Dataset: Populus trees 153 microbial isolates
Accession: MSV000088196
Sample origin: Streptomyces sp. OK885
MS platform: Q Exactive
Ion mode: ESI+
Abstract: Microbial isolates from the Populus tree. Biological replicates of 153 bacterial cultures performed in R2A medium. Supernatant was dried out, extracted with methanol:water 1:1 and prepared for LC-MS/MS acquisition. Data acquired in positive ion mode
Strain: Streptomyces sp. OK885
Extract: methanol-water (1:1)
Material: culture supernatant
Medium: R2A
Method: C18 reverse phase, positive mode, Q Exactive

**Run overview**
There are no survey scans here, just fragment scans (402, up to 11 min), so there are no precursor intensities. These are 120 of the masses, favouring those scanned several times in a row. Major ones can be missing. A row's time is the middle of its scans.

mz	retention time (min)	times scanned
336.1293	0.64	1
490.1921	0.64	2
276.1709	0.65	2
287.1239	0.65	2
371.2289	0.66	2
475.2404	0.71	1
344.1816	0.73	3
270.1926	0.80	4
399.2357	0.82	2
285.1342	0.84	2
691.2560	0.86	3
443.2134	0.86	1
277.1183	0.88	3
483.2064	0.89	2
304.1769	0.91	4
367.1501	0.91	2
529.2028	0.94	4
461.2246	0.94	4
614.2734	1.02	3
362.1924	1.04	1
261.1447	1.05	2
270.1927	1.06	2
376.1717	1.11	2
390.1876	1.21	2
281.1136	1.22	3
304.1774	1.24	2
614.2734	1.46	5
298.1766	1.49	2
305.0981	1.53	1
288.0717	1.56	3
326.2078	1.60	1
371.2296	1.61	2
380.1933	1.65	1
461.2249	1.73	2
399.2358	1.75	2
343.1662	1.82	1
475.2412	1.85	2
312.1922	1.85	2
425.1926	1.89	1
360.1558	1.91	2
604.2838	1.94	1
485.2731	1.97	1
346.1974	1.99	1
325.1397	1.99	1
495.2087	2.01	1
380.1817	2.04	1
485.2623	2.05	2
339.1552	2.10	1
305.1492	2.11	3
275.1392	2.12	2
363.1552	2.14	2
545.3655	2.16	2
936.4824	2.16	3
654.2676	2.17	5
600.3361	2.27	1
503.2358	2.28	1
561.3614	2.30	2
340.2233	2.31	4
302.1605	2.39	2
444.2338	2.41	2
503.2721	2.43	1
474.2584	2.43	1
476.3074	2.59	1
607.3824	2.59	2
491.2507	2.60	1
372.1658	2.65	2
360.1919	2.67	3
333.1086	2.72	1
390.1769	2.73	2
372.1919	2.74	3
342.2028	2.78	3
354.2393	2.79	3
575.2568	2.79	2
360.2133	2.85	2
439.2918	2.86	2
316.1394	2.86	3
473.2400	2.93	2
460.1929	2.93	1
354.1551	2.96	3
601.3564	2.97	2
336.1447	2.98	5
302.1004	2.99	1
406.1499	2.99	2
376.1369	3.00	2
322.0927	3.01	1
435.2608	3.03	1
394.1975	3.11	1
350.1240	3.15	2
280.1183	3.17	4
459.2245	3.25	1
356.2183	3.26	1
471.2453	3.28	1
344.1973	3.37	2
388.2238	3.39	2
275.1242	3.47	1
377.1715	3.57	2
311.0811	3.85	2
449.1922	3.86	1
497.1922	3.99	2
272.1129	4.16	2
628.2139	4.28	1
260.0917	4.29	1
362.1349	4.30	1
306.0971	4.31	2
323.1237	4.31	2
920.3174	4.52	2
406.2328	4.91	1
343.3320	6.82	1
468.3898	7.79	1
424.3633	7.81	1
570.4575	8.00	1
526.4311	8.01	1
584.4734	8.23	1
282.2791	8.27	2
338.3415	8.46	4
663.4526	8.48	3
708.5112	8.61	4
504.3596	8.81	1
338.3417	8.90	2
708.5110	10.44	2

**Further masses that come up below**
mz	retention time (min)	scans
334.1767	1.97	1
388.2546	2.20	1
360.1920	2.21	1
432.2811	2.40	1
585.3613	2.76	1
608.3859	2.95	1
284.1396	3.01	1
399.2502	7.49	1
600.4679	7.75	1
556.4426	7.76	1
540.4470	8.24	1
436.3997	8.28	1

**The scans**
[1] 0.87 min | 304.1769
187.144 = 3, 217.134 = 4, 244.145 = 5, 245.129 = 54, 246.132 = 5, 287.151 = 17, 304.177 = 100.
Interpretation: [M+H]+ of C15H21N5O2; a weak lead is N=C(N)NCCCC1NC(=O)C(Cc2ccccc2)NC1=O or something close to it. Confidence 0.65. Class: Carboxylic acids and derivatives.
Peaks: 304.177 = C15H22N5O2+ (precursor) | 287.151 = C15H19N4O2+ (NH3 lost) | 245.129 = C14H17N2O2+ (CH5N3 lost) | 244.145 = C14H18N3O+ (CH4N2O lost) | 217.134 = C13H17N2O+ (C2H5N3O lost) | 187.144 = C9H19N2O2+

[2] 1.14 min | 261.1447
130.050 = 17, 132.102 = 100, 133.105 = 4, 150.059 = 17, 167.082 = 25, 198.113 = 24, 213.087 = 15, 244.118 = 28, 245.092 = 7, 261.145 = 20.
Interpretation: [M+H]+ of C11H20N2O5; probably gamma-Glutamylleucine, CC(C)CC(NC(=O)CCC(N)C(=O)O)C(=O)O or a near isomer. Confidence 0.73. Class: Carboxylic acids and derivatives.
Peaks: 261.145 = C11H21N2O5+ (precursor) | 244.118 = C11H18NO5+ (NH3 lost) | 213.087 = C9H13N2O4+ | 198.113 = C10H16NO3+ (CH5NO2 lost) | 167.082 = C8H11N2O2+ | 132.102 = C6H14NO2+ | 130.050 = C5H8NO3+
Structure candidates for C11H20N2O5 [M+H]+, most likely first: 0.28 gamma-Glutamylleucine, CC(C)CC(NC(=O)CCC(N)C(=O)O)C(=O)O | 0.09 gamma-Glu-Ile, CCC(C)C(NC(=O)CCC(N)C(=O)O)C(=O)O | 0.63 not listed

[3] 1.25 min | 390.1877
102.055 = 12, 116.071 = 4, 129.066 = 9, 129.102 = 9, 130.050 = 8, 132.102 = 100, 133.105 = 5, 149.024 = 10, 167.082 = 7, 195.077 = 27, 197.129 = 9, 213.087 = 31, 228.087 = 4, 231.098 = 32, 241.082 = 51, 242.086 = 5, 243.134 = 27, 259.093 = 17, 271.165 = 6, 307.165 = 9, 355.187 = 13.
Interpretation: [M+H]+ of C16H27N3O8; a weak lead is Glu-Ile-Glu, CCC(C)C(NC(=O)C(N)CCC(=O)O)C(=O)NC(CCC(=O)O)C(=O)O or something close to it. Confidence 0.51.
Peaks: 271.165 = C13H23N2O4+ | 259.093 = C10H15N2O6+ | 243.134 = C11H19N2O4+ | 241.082 = C10H13N2O5+ | 231.098 = C9H15N2O5+ | 228.087 = C10H14NO5+ | 213.087 = C9H13N2O4+ | 197.129 = C10H17N2O2+ | 195.077 = C9H11N2O3+ | 167.082 = C8H11N2O2+ | 149.024 = C8H5O3+ | 132.102 = C6H14NO2+ | 130.050 = C5H8NO3+ | 129.102 = C6H13N2O+ | 129.066 = C5H9N2O2+ | 116.071 = C5H10NO2+ | 102.055 = C4H8NO2+

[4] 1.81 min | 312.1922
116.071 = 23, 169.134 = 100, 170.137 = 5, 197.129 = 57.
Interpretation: [M+H]+ of C15H25N3O4; a weak lead is Pro-Val-Pro, CC(C)C(NC(=O)C1CCCN1)C(=O)N1CCCC1C(=O)O or something close to it. Confidence 0.52. Class: Carboxylic acids and derivatives.
Peaks: 197.129 = C10H17N2O2+ | 169.134 = C9H17N2O+ | 116.071 = C5H10NO2+
Structure candidates for C15H25N3O4 [M+H]+, most likely first: 0.30 Pro-Val-Pro, CC(C)C(NC(=O)C1CCCN1)C(=O)N1CCCC1C(=O)O | 0.11 Val-pro-pro, CC(C)C(N)C(=O)N1CCCC1C(=O)N1CCCC1C(=O)O | 0.59 not listed

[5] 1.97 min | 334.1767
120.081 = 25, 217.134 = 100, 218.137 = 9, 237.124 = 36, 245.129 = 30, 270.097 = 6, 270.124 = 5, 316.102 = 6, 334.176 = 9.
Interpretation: [M+H]+ of C17H23N3O4; a weak lead is Pro-Phe-Ala, CC(NC(=O)C(Cc1ccccc1)NC(=O)C1CCCN1)C(=O)O or something close to it. Confidence 0.52. Class: Polypeptides.
Peaks: 334.176 = C17H24N3O4+ (precursor) | 270.124 = C15H16N3O2+ | 245.129 = C14H17N2O2+ (C3H7NO2 lost) | 237.124 = C12H17N2O3+ (C5H7NO lost) | 217.134 = C13H17N2O+ | 120.081 = C8H10N+
Structure candidates for C17H23N3O4 [M+H]+, most likely first: 0.38 Pro-Phe-Ala, CC(NC(=O)C(Cc1ccccc1)NC(=O)C1CCCN1)C(=O)O | 0.62 not listed

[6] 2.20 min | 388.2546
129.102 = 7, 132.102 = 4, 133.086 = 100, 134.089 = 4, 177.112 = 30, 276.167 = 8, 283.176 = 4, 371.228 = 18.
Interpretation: [M+NH4]+ of C16H34O9, probably Octaethylene glycol, OCCOCCOCCOCCOCCOCCOCCOCCO. Confidence 0.89.
Peaks: 371.228 = C16H35O9+ (NH3 lost) | 283.176 = C12H27O7+ from *OCCOCCOCCOCCOCCOCCO | 177.112 = C8H17O4+ from *CCOCCOCCOCCO | 133.086 = C6H13O3+ from *CCOCCOCCO
Structure candidates for C16H34O9 [M+NH4]+, most likely first: 0.89 Octaethylene glycol, OCCOCCOCCOCCOCCOCCOCCOCCO | 0.11 not listed

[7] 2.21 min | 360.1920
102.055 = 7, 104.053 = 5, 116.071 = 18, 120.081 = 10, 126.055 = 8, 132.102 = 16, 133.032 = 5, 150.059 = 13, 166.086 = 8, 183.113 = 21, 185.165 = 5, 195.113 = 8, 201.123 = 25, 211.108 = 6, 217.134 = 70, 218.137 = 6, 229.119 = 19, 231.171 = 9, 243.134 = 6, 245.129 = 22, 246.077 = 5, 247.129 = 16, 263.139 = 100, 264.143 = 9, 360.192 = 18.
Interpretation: [M+H]+ of C19H25N3O4; a weak lead is Pro-Pro-Phe, O=C(O)C(Cc1ccccc1)NC(=O)C1CCCN1C(=O)C1CCCN1 or something close to it. Confidence 0.53. Class: Polypeptides.
Peaks: 360.192 = C19H26N3O4+ (precursor) | 263.139 = C14H19N2O3+ (C5H7NO lost) | 245.129 = C14H17N2O2+ | 243.134 = C11H19N2O4+ | 229.119 = C10H17N2O4+ | 217.134 = C13H17N2O+ | 211.108 = C10H15N2O3+ | 201.123 = C9H17N2O3+ | 195.113 = C10H15N2O2+ | 185.165 = C10H21N2O+ | 183.113 = C9H15N2O2+ | 166.086 = C9H12NO2+ | 132.102 = C6H14NO2+ | 126.055 = C6H8NO2+ | 120.081 = C8H10N+ | 116.071 = C5H10NO2+ | 102.055 = C4H8NO2+

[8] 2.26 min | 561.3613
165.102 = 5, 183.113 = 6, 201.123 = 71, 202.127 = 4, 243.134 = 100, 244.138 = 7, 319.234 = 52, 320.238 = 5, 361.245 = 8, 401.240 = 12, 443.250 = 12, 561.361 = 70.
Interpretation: [M+H]+ of deferoxamine (C25H48N6O8); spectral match. CC(=O)N(O)CCCCCNC(=O)CCC(=O)N(O)CCCCCNC(=O)CCC(=O)N(O)CCCCCN.
Peaks: 561.361 = C25H49N6O8+ (precursor) | 443.250 = C20H35N4O7+ | 401.240 = C18H33N4O6+ | 361.245 = C16H33N4O5+ | 319.234 = C14H31N4O4+ from *N(O)CCCCCNC(=O)CCC(=O)N(O)CCCCCN | 243.134 = C11H19N2O4+ from *C(=O)CCC(=O)NCCCCCN(O)C(C)=O | 201.123 = C9H17N2O3+ | 183.113 = C9H15N2O2+ | 165.102 = C9H13N2O+

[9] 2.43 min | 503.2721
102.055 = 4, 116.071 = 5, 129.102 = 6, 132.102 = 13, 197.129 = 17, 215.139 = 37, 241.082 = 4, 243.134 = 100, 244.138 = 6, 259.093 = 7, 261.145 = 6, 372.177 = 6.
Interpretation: [M+H]+ of C22H38N4O9; a weak lead is CC(C)CC(N)C(=O)NC(CCC(=O)O)C(=O)NC(CCC(=O)O)C(=O)NC(CC(C)C)C(=O)O or something close to it. Confidence 0.51. Class: Polypeptides.
Peaks: 372.177 = C16H26N3O7+ | 261.145 = C11H21N2O5+ | 259.093 = C10H15N2O6+ | 243.134 = C11H19N2O4+ | 241.082 = C10H13N2O5+ | 215.139 = C10H19N2O3+ | 197.129 = C10H17N2O2+ | 132.102 = C6H14NO2+ | 129.102 = C6H13N2O+ | 116.071 = C5H10NO2+ | 102.055 = C4H8NO2+
Structure candidates for C22H38N4O9 [M+H]+, most likely first: 0.16 CC(C)CC(N)C(=O)NC(CCC(=O)O)C(=O)NC(CCC(=O)O)C(=O)NC(CC(C)C)C(=O)O | 0.84 not listed

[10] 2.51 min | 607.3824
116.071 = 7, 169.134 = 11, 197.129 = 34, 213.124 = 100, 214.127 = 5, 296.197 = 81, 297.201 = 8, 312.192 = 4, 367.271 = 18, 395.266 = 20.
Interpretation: [M+H]+ of C30H50N6O7; a weak lead is CC(C)C(NC(=O)C1CCCN1)C(=O)NC(C(=O)NC(C(=O)N1CCCC1C(=O)N1CCCC1C(=O)O)C(C)C)C(C)C or something close to it. Confidence 0.65.
Peaks: 395.266 = C20H35N4O4+ | 367.271 = C19H35N4O3+ | 312.192 = C15H26N3O4+ | 296.197 = C15H26N3O3+ | 213.124 = C10H17N2O3+ | 197.129 = C10H17N2O2+ | 169.134 = C9H17N2O+ | 116.071 = C5H10NO2+

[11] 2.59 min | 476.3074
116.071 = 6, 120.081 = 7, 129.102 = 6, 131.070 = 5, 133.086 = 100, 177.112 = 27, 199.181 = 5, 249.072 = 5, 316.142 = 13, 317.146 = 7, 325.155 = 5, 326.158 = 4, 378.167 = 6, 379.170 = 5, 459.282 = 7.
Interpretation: [M+NH4]+ of C20H42O11; probably decaethylene glycol, OCCOCCOCCOCCOCCOCCOCCOCCOCCOCCO or a near isomer. Confidence 0.79.
Peaks: 459.282 = C20H43O11+ (NH3 lost) | 317.146 = C11H25O10+ | 177.112 = C8H17O4+ | 133.086 = C6H13O3+ | 131.070 = C6H11O3+
Structure candidates for C20H42O11 [M+NH4]+, most likely first: 0.36 decaethylene glycol, OCCOCCOCCOCCOCCOCCOCCOCCOCCOCCO | 0.64 not listed

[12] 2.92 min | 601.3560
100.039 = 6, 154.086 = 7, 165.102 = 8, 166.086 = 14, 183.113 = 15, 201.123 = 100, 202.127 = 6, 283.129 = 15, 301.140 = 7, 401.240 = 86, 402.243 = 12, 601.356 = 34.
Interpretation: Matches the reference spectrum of deferrioxamine E. Formula C27H48N6O9, ion [M+H]+, structure O=C1CCC(=O)N(O)CCCCCNC(=O)CCC(=O)N(O)CCCCCNC(=O)CCC(=O)N(O)CCCCCN1.
Peaks: 601.356 = C27H49N6O9+ (precursor) | 401.240 = C18H33N4O6+ | 301.140 = C13H21N2O6+ | 283.129 = C13H19N2O5+ | 201.123 = C9H17N2O3+ | 183.113 = C9H15N2O2+ | 166.086 = C9H12NO2+ | 165.102 = C9H13N2O+ | 154.086 = C8H12NO2+ | 100.039 = C4H6NO2+

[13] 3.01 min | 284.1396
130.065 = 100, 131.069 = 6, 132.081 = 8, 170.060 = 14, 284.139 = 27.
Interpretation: cyclo(L-Trp-L-Pro), C16H17N3O2, [M+H]+, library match (level 2). SMILES O=C1NC(Cc2c[nH]c3ccccc23)C(=O)N2CCCC12.
Peaks: 284.139 = C16H18N3O2+ (precursor) | 170.060 = C11H8NO+ | 132.081 = C9H10N+ from *Cc1c[nH]c2ccccc12 | 130.065 = C9H8N+ indolylmethyl (quinolinium)

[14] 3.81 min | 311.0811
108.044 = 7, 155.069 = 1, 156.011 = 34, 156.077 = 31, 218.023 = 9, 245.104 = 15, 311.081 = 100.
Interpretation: Level 2: Sulfadimethoxine | C12H14N4O4S | [M+H]+ | COc1cc(NS(=O)(=O)c2ccc(N)cc2)nc(OC)n1. Class: Benzene and substituted derivatives.
Peaks: 311.081 = C12H15N4O4S+ (precursor) | 245.104 = C12H13N4O2+ (H2O2S lost) | 218.023 = C6H8N3O4S+ from *S(=O)(=O)Nc1cc(OC)nc(OC)n1 | 156.077 = C6H10N3O2+ from *Nc1cc(OC)nc(OC)n1 | 156.011 = C6H6NO2S+ from *S(=O)(=O)c1ccc(N)cc1 | 108.044 = C6H6NO+

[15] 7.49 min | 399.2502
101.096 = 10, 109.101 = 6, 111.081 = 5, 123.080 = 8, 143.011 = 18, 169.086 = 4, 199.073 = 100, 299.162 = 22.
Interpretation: Tentative: Tri(butoxyethyl)phosphate (C18H39O7P, [M+H]+), CCCCOCCOP(=O)(OCCOCCCC)OCCOCCCC, or a close isomer.
Peaks: 299.162 = C12H28O6P+ | 199.073 = C6H16O5P+ | 143.011 = C2H8O5P+

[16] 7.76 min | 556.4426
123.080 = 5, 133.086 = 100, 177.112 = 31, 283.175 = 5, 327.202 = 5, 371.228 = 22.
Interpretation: [M+NH4]+ of C28H58O9; a weak lead is Octaethylene glycol monododecyl ether, CCCCCCCCCCCCOCCOCCOCCOCCOCCOCCOCCOCCO or something close to it. Confidence 0.68. Class: Organooxygen compounds.
Peaks: 371.228 = C16H35O9+ | 327.202 = C14H31O8+ | 283.175 = C12H27O7+ | 177.112 = C8H17O4+ | 133.086 = C6H13O3+ | 123.080 = C8H11O+

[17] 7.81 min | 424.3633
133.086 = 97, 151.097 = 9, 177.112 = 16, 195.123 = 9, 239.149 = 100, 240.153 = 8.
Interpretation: [M+NH4]+ of C22H46O6; probably Laureth-5, CCCCCCCCCCCCOCCOCCOCCOCCOCCO or a near isomer. Confidence 0.79. Class: Organooxygen compounds.
Peaks: 239.149 = C10H23O6+ | 195.123 = C8H19O5+ | 151.097 = C6H15O4+
Structure candidates for C22H46O6 [M+NH4]+, most likely first: 0.44 Laureth-5, CCCCCCCCCCCCOCCOCCOCCOCCOCCO | 0.17 CCCCCCCCCCC(C)OCCOCCOCCOCCOCCO | 0.04 CCCCCCCCCC(CC)OCCOCCOCCOCCOCCO | 0.03 CCCCCCCC(CCCC)OCCOCCOCCOCCOCCO | 0.32 not listed

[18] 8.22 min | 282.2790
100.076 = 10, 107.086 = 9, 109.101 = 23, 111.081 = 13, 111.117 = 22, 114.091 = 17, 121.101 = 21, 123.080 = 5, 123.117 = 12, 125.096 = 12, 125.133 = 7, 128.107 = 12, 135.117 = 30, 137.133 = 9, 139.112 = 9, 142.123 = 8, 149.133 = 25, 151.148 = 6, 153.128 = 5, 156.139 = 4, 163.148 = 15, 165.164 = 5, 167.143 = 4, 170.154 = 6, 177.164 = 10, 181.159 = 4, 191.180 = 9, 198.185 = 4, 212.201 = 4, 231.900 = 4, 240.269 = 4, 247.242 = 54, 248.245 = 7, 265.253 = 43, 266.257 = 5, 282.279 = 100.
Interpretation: Tentatively the lipid FA 18:1 amide (C18H35NO, [M+H]+). Confidence 0.52.
Peaks: 282.279 = C18H36NO+ (precursor) | 265.253 = C18H33O+ (NH3 lost) | 247.242 = C18H31+ (H2O + NH3 lost) | 240.269 = C16H34N+ (C2H2O lost) | 212.201 = C13H26NO+ (C5H10 lost) | 198.185 = C12H24NO+ (C6H12 lost) | 181.159 = C12H21O+ | 170.154 = C10H20NO+ | 167.143 = C11H19O+ | 165.164 = C12H21+ | 156.139 = C9H18NO+ | 153.128 = C10H17O+ | 151.148 = C11H19+ | 149.133 = C11H17+ | 142.123 = C8H16NO+ | 139.112 = C9H15O+ | 137.133 = C10H17+ | 135.117 = C10H15+ | 128.107 = C7H14NO+ | 125.133 = C9H17+ | 125.096 = C8H13O+ | 123.117 = C9H15+ | 123.080 = C8H11O+ | 121.101 = C9H13+ | 114.091 = C6H12NO+ | 111.117 = C8H15+ | 111.081 = C7H11O+ | 109.101 = C8H13+ | 107.086 = C8H11+ | 100.076 = C5H10NO+

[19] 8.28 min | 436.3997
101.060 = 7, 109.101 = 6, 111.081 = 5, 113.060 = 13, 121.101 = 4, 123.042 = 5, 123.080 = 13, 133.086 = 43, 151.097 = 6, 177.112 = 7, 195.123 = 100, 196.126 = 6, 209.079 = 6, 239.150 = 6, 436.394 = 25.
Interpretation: [M+NH4]+ of C24H50O5; a weak lead is 2-[2-[2-(2-hexadecoxyethoxy)ethoxy]ethoxy]ethanol, CCCCCCCCCCCCCCCCOCCOCCOCCOCCO or something close to it. Confidence 0.68. Class: Organooxygen compounds.
Peaks: 195.123 = C8H19O5+ | 151.097 = C6H15O4+ | 123.080 = C8H11O+ | 121.101 = C9H13+ | 113.060 = C6H9O2+ | 111.081 = C7H11O+ | 109.101 = C8H13+ | 101.060 = C5H9O2+

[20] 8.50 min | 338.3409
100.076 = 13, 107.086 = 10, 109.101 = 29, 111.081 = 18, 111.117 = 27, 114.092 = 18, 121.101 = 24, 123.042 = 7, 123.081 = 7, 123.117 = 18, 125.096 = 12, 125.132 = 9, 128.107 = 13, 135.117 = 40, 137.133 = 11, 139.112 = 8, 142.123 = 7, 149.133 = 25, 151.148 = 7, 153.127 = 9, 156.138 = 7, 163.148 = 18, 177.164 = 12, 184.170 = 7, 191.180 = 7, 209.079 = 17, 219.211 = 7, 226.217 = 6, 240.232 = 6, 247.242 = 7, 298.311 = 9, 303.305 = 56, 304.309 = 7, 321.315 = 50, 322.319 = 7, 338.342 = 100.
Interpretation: Tentative: FA 22:1 amide (C22H43NO, [M+H]+). Belongs to fatty acid amide.
Peaks: 338.342 = C22H44NO+ (precursor) | 321.315 = C22H41O+ (NH3 lost) | 303.305 = C22H39+ (H2O + NH3 lost) | 240.232 = C15H30NO+ (C7H14 lost) | 226.217 = C14H28NO+ | 184.170 = C11H22NO+ | 177.164 = C13H21+ | 163.148 = C12H19+ | 156.138 = C9H18NO+ | 153.127 = C10H17O+ | 151.148 = C11H19+ | 149.133 = C11H17+ | 142.123 = C8H16NO+ | 139.112 = C9H15O+ | 137.133 = C10H17+ | 135.117 = C10H15+ | 128.107 = C7H14NO+ | 125.132 = C9H17+ | 123.117 = C9H15+ | 121.101 = C9H13+ | 114.092 = C6H12NO+ | 111.117 = C8H15+ | 109.101 = C8H13+

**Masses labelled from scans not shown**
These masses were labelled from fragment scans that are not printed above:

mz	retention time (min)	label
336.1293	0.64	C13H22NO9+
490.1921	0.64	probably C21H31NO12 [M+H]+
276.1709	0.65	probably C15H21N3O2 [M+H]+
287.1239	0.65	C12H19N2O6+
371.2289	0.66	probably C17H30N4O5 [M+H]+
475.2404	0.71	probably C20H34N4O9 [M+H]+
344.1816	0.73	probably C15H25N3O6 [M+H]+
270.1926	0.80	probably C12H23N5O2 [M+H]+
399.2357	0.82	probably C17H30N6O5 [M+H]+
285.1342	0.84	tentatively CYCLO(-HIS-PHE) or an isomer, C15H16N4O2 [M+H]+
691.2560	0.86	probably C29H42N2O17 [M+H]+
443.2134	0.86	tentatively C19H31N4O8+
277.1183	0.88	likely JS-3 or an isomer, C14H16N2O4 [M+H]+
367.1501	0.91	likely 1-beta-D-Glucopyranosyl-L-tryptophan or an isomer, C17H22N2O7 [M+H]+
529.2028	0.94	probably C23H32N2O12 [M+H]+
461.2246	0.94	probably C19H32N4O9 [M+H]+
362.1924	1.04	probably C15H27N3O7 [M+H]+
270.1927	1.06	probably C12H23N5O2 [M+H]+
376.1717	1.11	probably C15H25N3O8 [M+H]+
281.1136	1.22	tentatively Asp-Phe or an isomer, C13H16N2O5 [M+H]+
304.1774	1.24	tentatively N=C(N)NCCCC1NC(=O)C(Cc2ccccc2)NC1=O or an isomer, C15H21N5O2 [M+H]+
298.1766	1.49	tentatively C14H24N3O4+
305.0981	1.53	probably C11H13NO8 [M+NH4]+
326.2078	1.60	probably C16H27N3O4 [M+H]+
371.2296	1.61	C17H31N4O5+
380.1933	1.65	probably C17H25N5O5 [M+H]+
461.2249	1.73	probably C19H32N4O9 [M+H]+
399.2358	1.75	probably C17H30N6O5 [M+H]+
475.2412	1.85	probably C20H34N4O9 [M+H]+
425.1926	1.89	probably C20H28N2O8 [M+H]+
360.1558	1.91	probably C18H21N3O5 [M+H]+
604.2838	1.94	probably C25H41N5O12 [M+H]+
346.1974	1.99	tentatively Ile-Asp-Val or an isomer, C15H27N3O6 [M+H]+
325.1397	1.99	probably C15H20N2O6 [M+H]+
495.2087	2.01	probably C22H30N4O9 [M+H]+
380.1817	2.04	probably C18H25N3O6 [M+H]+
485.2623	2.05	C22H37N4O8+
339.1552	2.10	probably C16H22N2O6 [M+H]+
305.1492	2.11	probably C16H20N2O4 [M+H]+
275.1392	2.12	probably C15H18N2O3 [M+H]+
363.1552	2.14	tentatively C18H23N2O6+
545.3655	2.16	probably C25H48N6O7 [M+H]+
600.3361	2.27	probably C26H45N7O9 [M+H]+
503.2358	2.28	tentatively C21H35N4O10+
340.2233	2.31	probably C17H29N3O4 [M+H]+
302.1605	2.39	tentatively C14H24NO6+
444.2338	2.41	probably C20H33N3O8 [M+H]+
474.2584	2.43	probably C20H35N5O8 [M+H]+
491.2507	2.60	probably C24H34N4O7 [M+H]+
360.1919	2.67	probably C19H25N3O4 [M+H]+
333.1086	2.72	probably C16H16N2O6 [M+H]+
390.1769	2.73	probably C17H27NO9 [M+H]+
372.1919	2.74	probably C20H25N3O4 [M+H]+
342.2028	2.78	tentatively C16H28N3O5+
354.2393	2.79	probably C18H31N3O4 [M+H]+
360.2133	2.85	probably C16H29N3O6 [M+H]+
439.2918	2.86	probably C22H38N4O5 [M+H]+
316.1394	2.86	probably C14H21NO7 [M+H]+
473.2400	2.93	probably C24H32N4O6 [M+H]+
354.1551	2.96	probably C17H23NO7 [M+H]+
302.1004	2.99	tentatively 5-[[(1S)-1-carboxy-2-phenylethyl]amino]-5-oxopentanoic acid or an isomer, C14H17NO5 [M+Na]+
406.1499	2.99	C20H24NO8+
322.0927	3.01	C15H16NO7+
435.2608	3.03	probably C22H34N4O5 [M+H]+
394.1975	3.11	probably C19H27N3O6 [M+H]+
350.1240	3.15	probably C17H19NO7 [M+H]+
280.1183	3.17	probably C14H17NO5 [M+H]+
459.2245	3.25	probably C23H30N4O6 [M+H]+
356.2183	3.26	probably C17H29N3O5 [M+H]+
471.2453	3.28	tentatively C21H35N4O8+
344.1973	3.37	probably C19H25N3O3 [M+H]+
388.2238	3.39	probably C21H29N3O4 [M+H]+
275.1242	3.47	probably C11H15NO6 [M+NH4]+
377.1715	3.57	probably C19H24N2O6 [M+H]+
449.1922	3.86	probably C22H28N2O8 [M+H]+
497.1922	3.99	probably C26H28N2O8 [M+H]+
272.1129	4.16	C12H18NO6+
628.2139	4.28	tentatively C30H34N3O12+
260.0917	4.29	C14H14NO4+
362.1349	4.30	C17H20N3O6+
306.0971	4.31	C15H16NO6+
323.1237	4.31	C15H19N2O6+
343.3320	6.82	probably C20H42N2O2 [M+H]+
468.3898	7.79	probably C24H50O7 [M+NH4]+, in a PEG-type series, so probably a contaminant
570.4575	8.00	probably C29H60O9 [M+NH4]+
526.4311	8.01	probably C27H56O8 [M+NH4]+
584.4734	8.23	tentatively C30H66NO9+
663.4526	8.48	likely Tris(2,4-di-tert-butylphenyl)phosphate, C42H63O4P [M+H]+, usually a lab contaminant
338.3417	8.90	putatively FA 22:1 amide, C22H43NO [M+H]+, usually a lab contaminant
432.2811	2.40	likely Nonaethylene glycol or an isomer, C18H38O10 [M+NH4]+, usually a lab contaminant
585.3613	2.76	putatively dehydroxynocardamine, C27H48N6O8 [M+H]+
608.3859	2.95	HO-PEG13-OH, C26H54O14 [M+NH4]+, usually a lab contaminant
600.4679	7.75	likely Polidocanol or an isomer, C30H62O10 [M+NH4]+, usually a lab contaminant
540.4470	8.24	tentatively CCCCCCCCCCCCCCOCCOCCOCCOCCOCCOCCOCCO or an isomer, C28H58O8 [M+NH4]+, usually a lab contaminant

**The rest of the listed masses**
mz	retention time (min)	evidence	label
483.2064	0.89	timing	probably [M+Na]+ of the molecule that gives 461.2246 (C19H32N4O9)
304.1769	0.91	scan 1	tentatively N=C(N)NCCCC1NC(=O)C(Cc2ccccc2)NC1=O or an isomer, C15H21N5O2 [M+H]+
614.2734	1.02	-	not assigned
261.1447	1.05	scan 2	likely gamma-Glutamylleucine or an isomer, C11H20N2O5 [M+H]+
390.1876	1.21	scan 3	tentatively Glu-Ile-Glu or an isomer, C16H27N3O8 [M+H]+
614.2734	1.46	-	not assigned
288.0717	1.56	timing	probably [M+H]+ of the molecule that gives 305.0981 (C11H13NO8)
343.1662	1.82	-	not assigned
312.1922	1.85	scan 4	tentatively Pro-Val-Pro or an isomer, C15H25N3O4 [M+H]+
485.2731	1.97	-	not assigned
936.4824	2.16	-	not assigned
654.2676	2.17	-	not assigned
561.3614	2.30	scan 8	putatively deferoxamine, C25H48N6O8 [M+H]+
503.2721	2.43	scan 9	tentatively CC(C)CC(N)C(=O)NC(CCC(=O)O)C(=O)NC(CCC(=O)O)C(=O)NC(CC(C)C)C(=O)O or an isomer, C22H38N4O9 [M+H]+
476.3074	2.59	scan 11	likely decaethylene glycol or an isomer, C20H42O11 [M+NH4]+, usually a lab contaminant
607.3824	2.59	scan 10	tentatively CC(C)C(NC(=O)C1CCCN1)C(=O)NC(C(=O)NC(C(=O)N1CCCC1C(=O)N1CCCC1C(=O)O)C(C)C)C(C)C or an isomer, C30H50N6O7 [M+H]+
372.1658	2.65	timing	probably [M+H-H2O]+ of the molecule that gives 390.1769 (C17H27NO9)
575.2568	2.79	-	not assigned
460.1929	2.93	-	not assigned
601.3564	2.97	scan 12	putatively deferrioxamine E, C27H48N6O9 [M+H]+
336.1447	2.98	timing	probably [M+H-H2O]+ of the molecule that gives 354.1551 (C17H23NO7)
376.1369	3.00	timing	probably [M+Na]+ of the molecule that gives 354.1551 (C17H23NO7)
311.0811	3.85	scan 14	putatively Sulfadimethoxine, C12H14N4O4S [M+H]+, often an added standard
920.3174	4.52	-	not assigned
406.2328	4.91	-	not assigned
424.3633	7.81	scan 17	likely Laureth-5 or an isomer, C22H46O6 [M+NH4]+, usually a lab contaminant
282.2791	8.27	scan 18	tentatively FA 18:1 amide, C18H35NO [M+H]+, usually a lab contaminant
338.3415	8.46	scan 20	tentatively FA 22:1 amide or an isomer, C22H43NO [M+H]+, usually a lab contaminant
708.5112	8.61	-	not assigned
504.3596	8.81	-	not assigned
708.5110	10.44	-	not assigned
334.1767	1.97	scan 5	tentatively Pro-Phe-Ala or an isomer, C17H23N3O4 [M+H]+
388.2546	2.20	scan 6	likely Octaethylene glycol, C16H34O9 [M+NH4]+, usually a lab contaminant
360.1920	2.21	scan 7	tentatively Pro-Pro-Phe or an isomer, C19H25N3O4 [M+H]+
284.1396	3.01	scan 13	putatively cyclo(L-Trp-L-Pro), C16H17N3O2 [M+H]+
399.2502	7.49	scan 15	tentatively Tri(butoxyethyl)phosphate or an isomer, C18H39O7P [M+H]+, usually a lab contaminant
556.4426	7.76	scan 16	tentatively Octaethylene glycol monododecyl ether or an isomer, C28H58O9 [M+NH4]+, usually a lab contaminant
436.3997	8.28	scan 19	tentatively 2-[2-[2-(2-hexadecoxyethoxy)ethoxy]ethoxy]ethanol or an isomer, C24H50O5 [M+NH4]+, usually a lab contaminant

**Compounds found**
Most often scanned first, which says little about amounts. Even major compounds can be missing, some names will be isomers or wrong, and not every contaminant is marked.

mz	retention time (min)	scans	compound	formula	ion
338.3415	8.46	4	tentatively FA 22:1 amide or an isomer, usually a lab contaminant	C22H43NO	[M+H]+
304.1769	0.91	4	tentatively N=C(N)NCCCC1NC(=O)C(Cc2ccccc2)NC1=O or an isomer	C15H21N5O2	[M+H]+
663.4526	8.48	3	likely Tris(2,4-di-tert-butylphenyl)phosphate, usually a lab contaminant	C42H63O4P	[M+H]+
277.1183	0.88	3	likely JS-3 or an isomer	C14H16N2O4	[M+H]+
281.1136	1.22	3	tentatively Asp-Phe or an isomer	C13H16N2O5	[M+H]+
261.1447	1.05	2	likely gamma-Glutamylleucine or an isomer	C11H20N2O5	[M+H]+
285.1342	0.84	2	tentatively CYCLO(-HIS-PHE) or an isomer	C15H16N4O2	[M+H]+
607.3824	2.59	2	tentatively CC(C)C(NC(=O)C1CCCN1)C(=O)NC(C(=O)NC(C(=O)N1CCCC1C(=O)N1CCCC1C(=O)O)C(C)C)C(C)C or an isomer	C30H50N6O7	[M+H]+
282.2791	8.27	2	tentatively FA 18:1 amide, usually a lab contaminant	C18H35NO	[M+H]+
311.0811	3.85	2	putatively Sulfadimethoxine, often an added standard	C12H14N4O4S	[M+H]+
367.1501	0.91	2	likely 1-beta-D-Glucopyranosyl-L-tryptophan or an isomer	C17H22N2O7	[M+H]+
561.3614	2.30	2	putatively deferoxamine	C25H48N6O8	[M+H]+
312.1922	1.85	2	tentatively Pro-Val-Pro or an isomer	C15H25N3O4	[M+H]+
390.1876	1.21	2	tentatively Glu-Ile-Glu or an isomer	C16H27N3O8	[M+H]+
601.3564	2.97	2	putatively deferrioxamine E	C27H48N6O9	[M+H]+
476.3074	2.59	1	likely decaethylene glycol or an isomer, usually a lab contaminant	C20H42O11	[M+NH4]+
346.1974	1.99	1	tentatively Ile-Asp-Val or an isomer	C15H27N3O6	[M+H]+
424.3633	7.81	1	likely Laureth-5 or an isomer, usually a lab contaminant	C22H46O6	[M+NH4]+
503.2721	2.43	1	tentatively CC(C)CC(N)C(=O)NC(CCC(=O)O)C(=O)NC(CCC(=O)O)C(=O)NC(CC(C)C)C(=O)O or an isomer	C22H38N4O9	[M+H]+
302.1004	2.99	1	tentatively 5-[[(1S)-1-carboxy-2-phenylethyl]amino]-5-oxopentanoic acid or an isomer	C14H17NO5	[M+Na]+
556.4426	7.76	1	tentatively Octaethylene glycol monododecyl ether or an isomer, usually a lab contaminant	C28H58O9	[M+NH4]+
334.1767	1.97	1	tentatively Pro-Phe-Ala or an isomer	C17H23N3O4	[M+H]+
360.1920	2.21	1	tentatively Pro-Pro-Phe or an isomer	C19H25N3O4	[M+H]+
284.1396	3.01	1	putatively cyclo(L-Trp-L-Pro)	C16H17N3O2	[M+H]+
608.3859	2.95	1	HO-PEG13-OH, usually a lab contaminant	C26H54O14	[M+NH4]+
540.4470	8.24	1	tentatively CCCCCCCCCCCCCCOCCOCCOCCOCCOCCOCCOCCO or an isomer, usually a lab contaminant	C28H58O8	[M+NH4]+
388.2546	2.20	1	likely Octaethylene glycol, usually a lab contaminant	C16H34O9	[M+NH4]+
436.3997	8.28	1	tentatively 2-[2-[2-(2-hexadecoxyethoxy)ethoxy]ethoxy]ethanol or an isomer, usually a lab contaminant	C24H50O5	[M+NH4]+
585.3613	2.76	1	putatively dehydroxynocardamine	C27H48N6O8	[M+H]+
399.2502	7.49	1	tentatively Tri(butoxyethyl)phosphate or an isomer, usually a lab contaminant	C18H39O7P	[M+H]+
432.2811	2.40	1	likely Nonaethylene glycol or an isomer, usually a lab contaminant	C18H38O10	[M+NH4]+
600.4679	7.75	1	likely Polidocanol or an isomer, usually a lab contaminant	C30H62O10	[M+NH4]+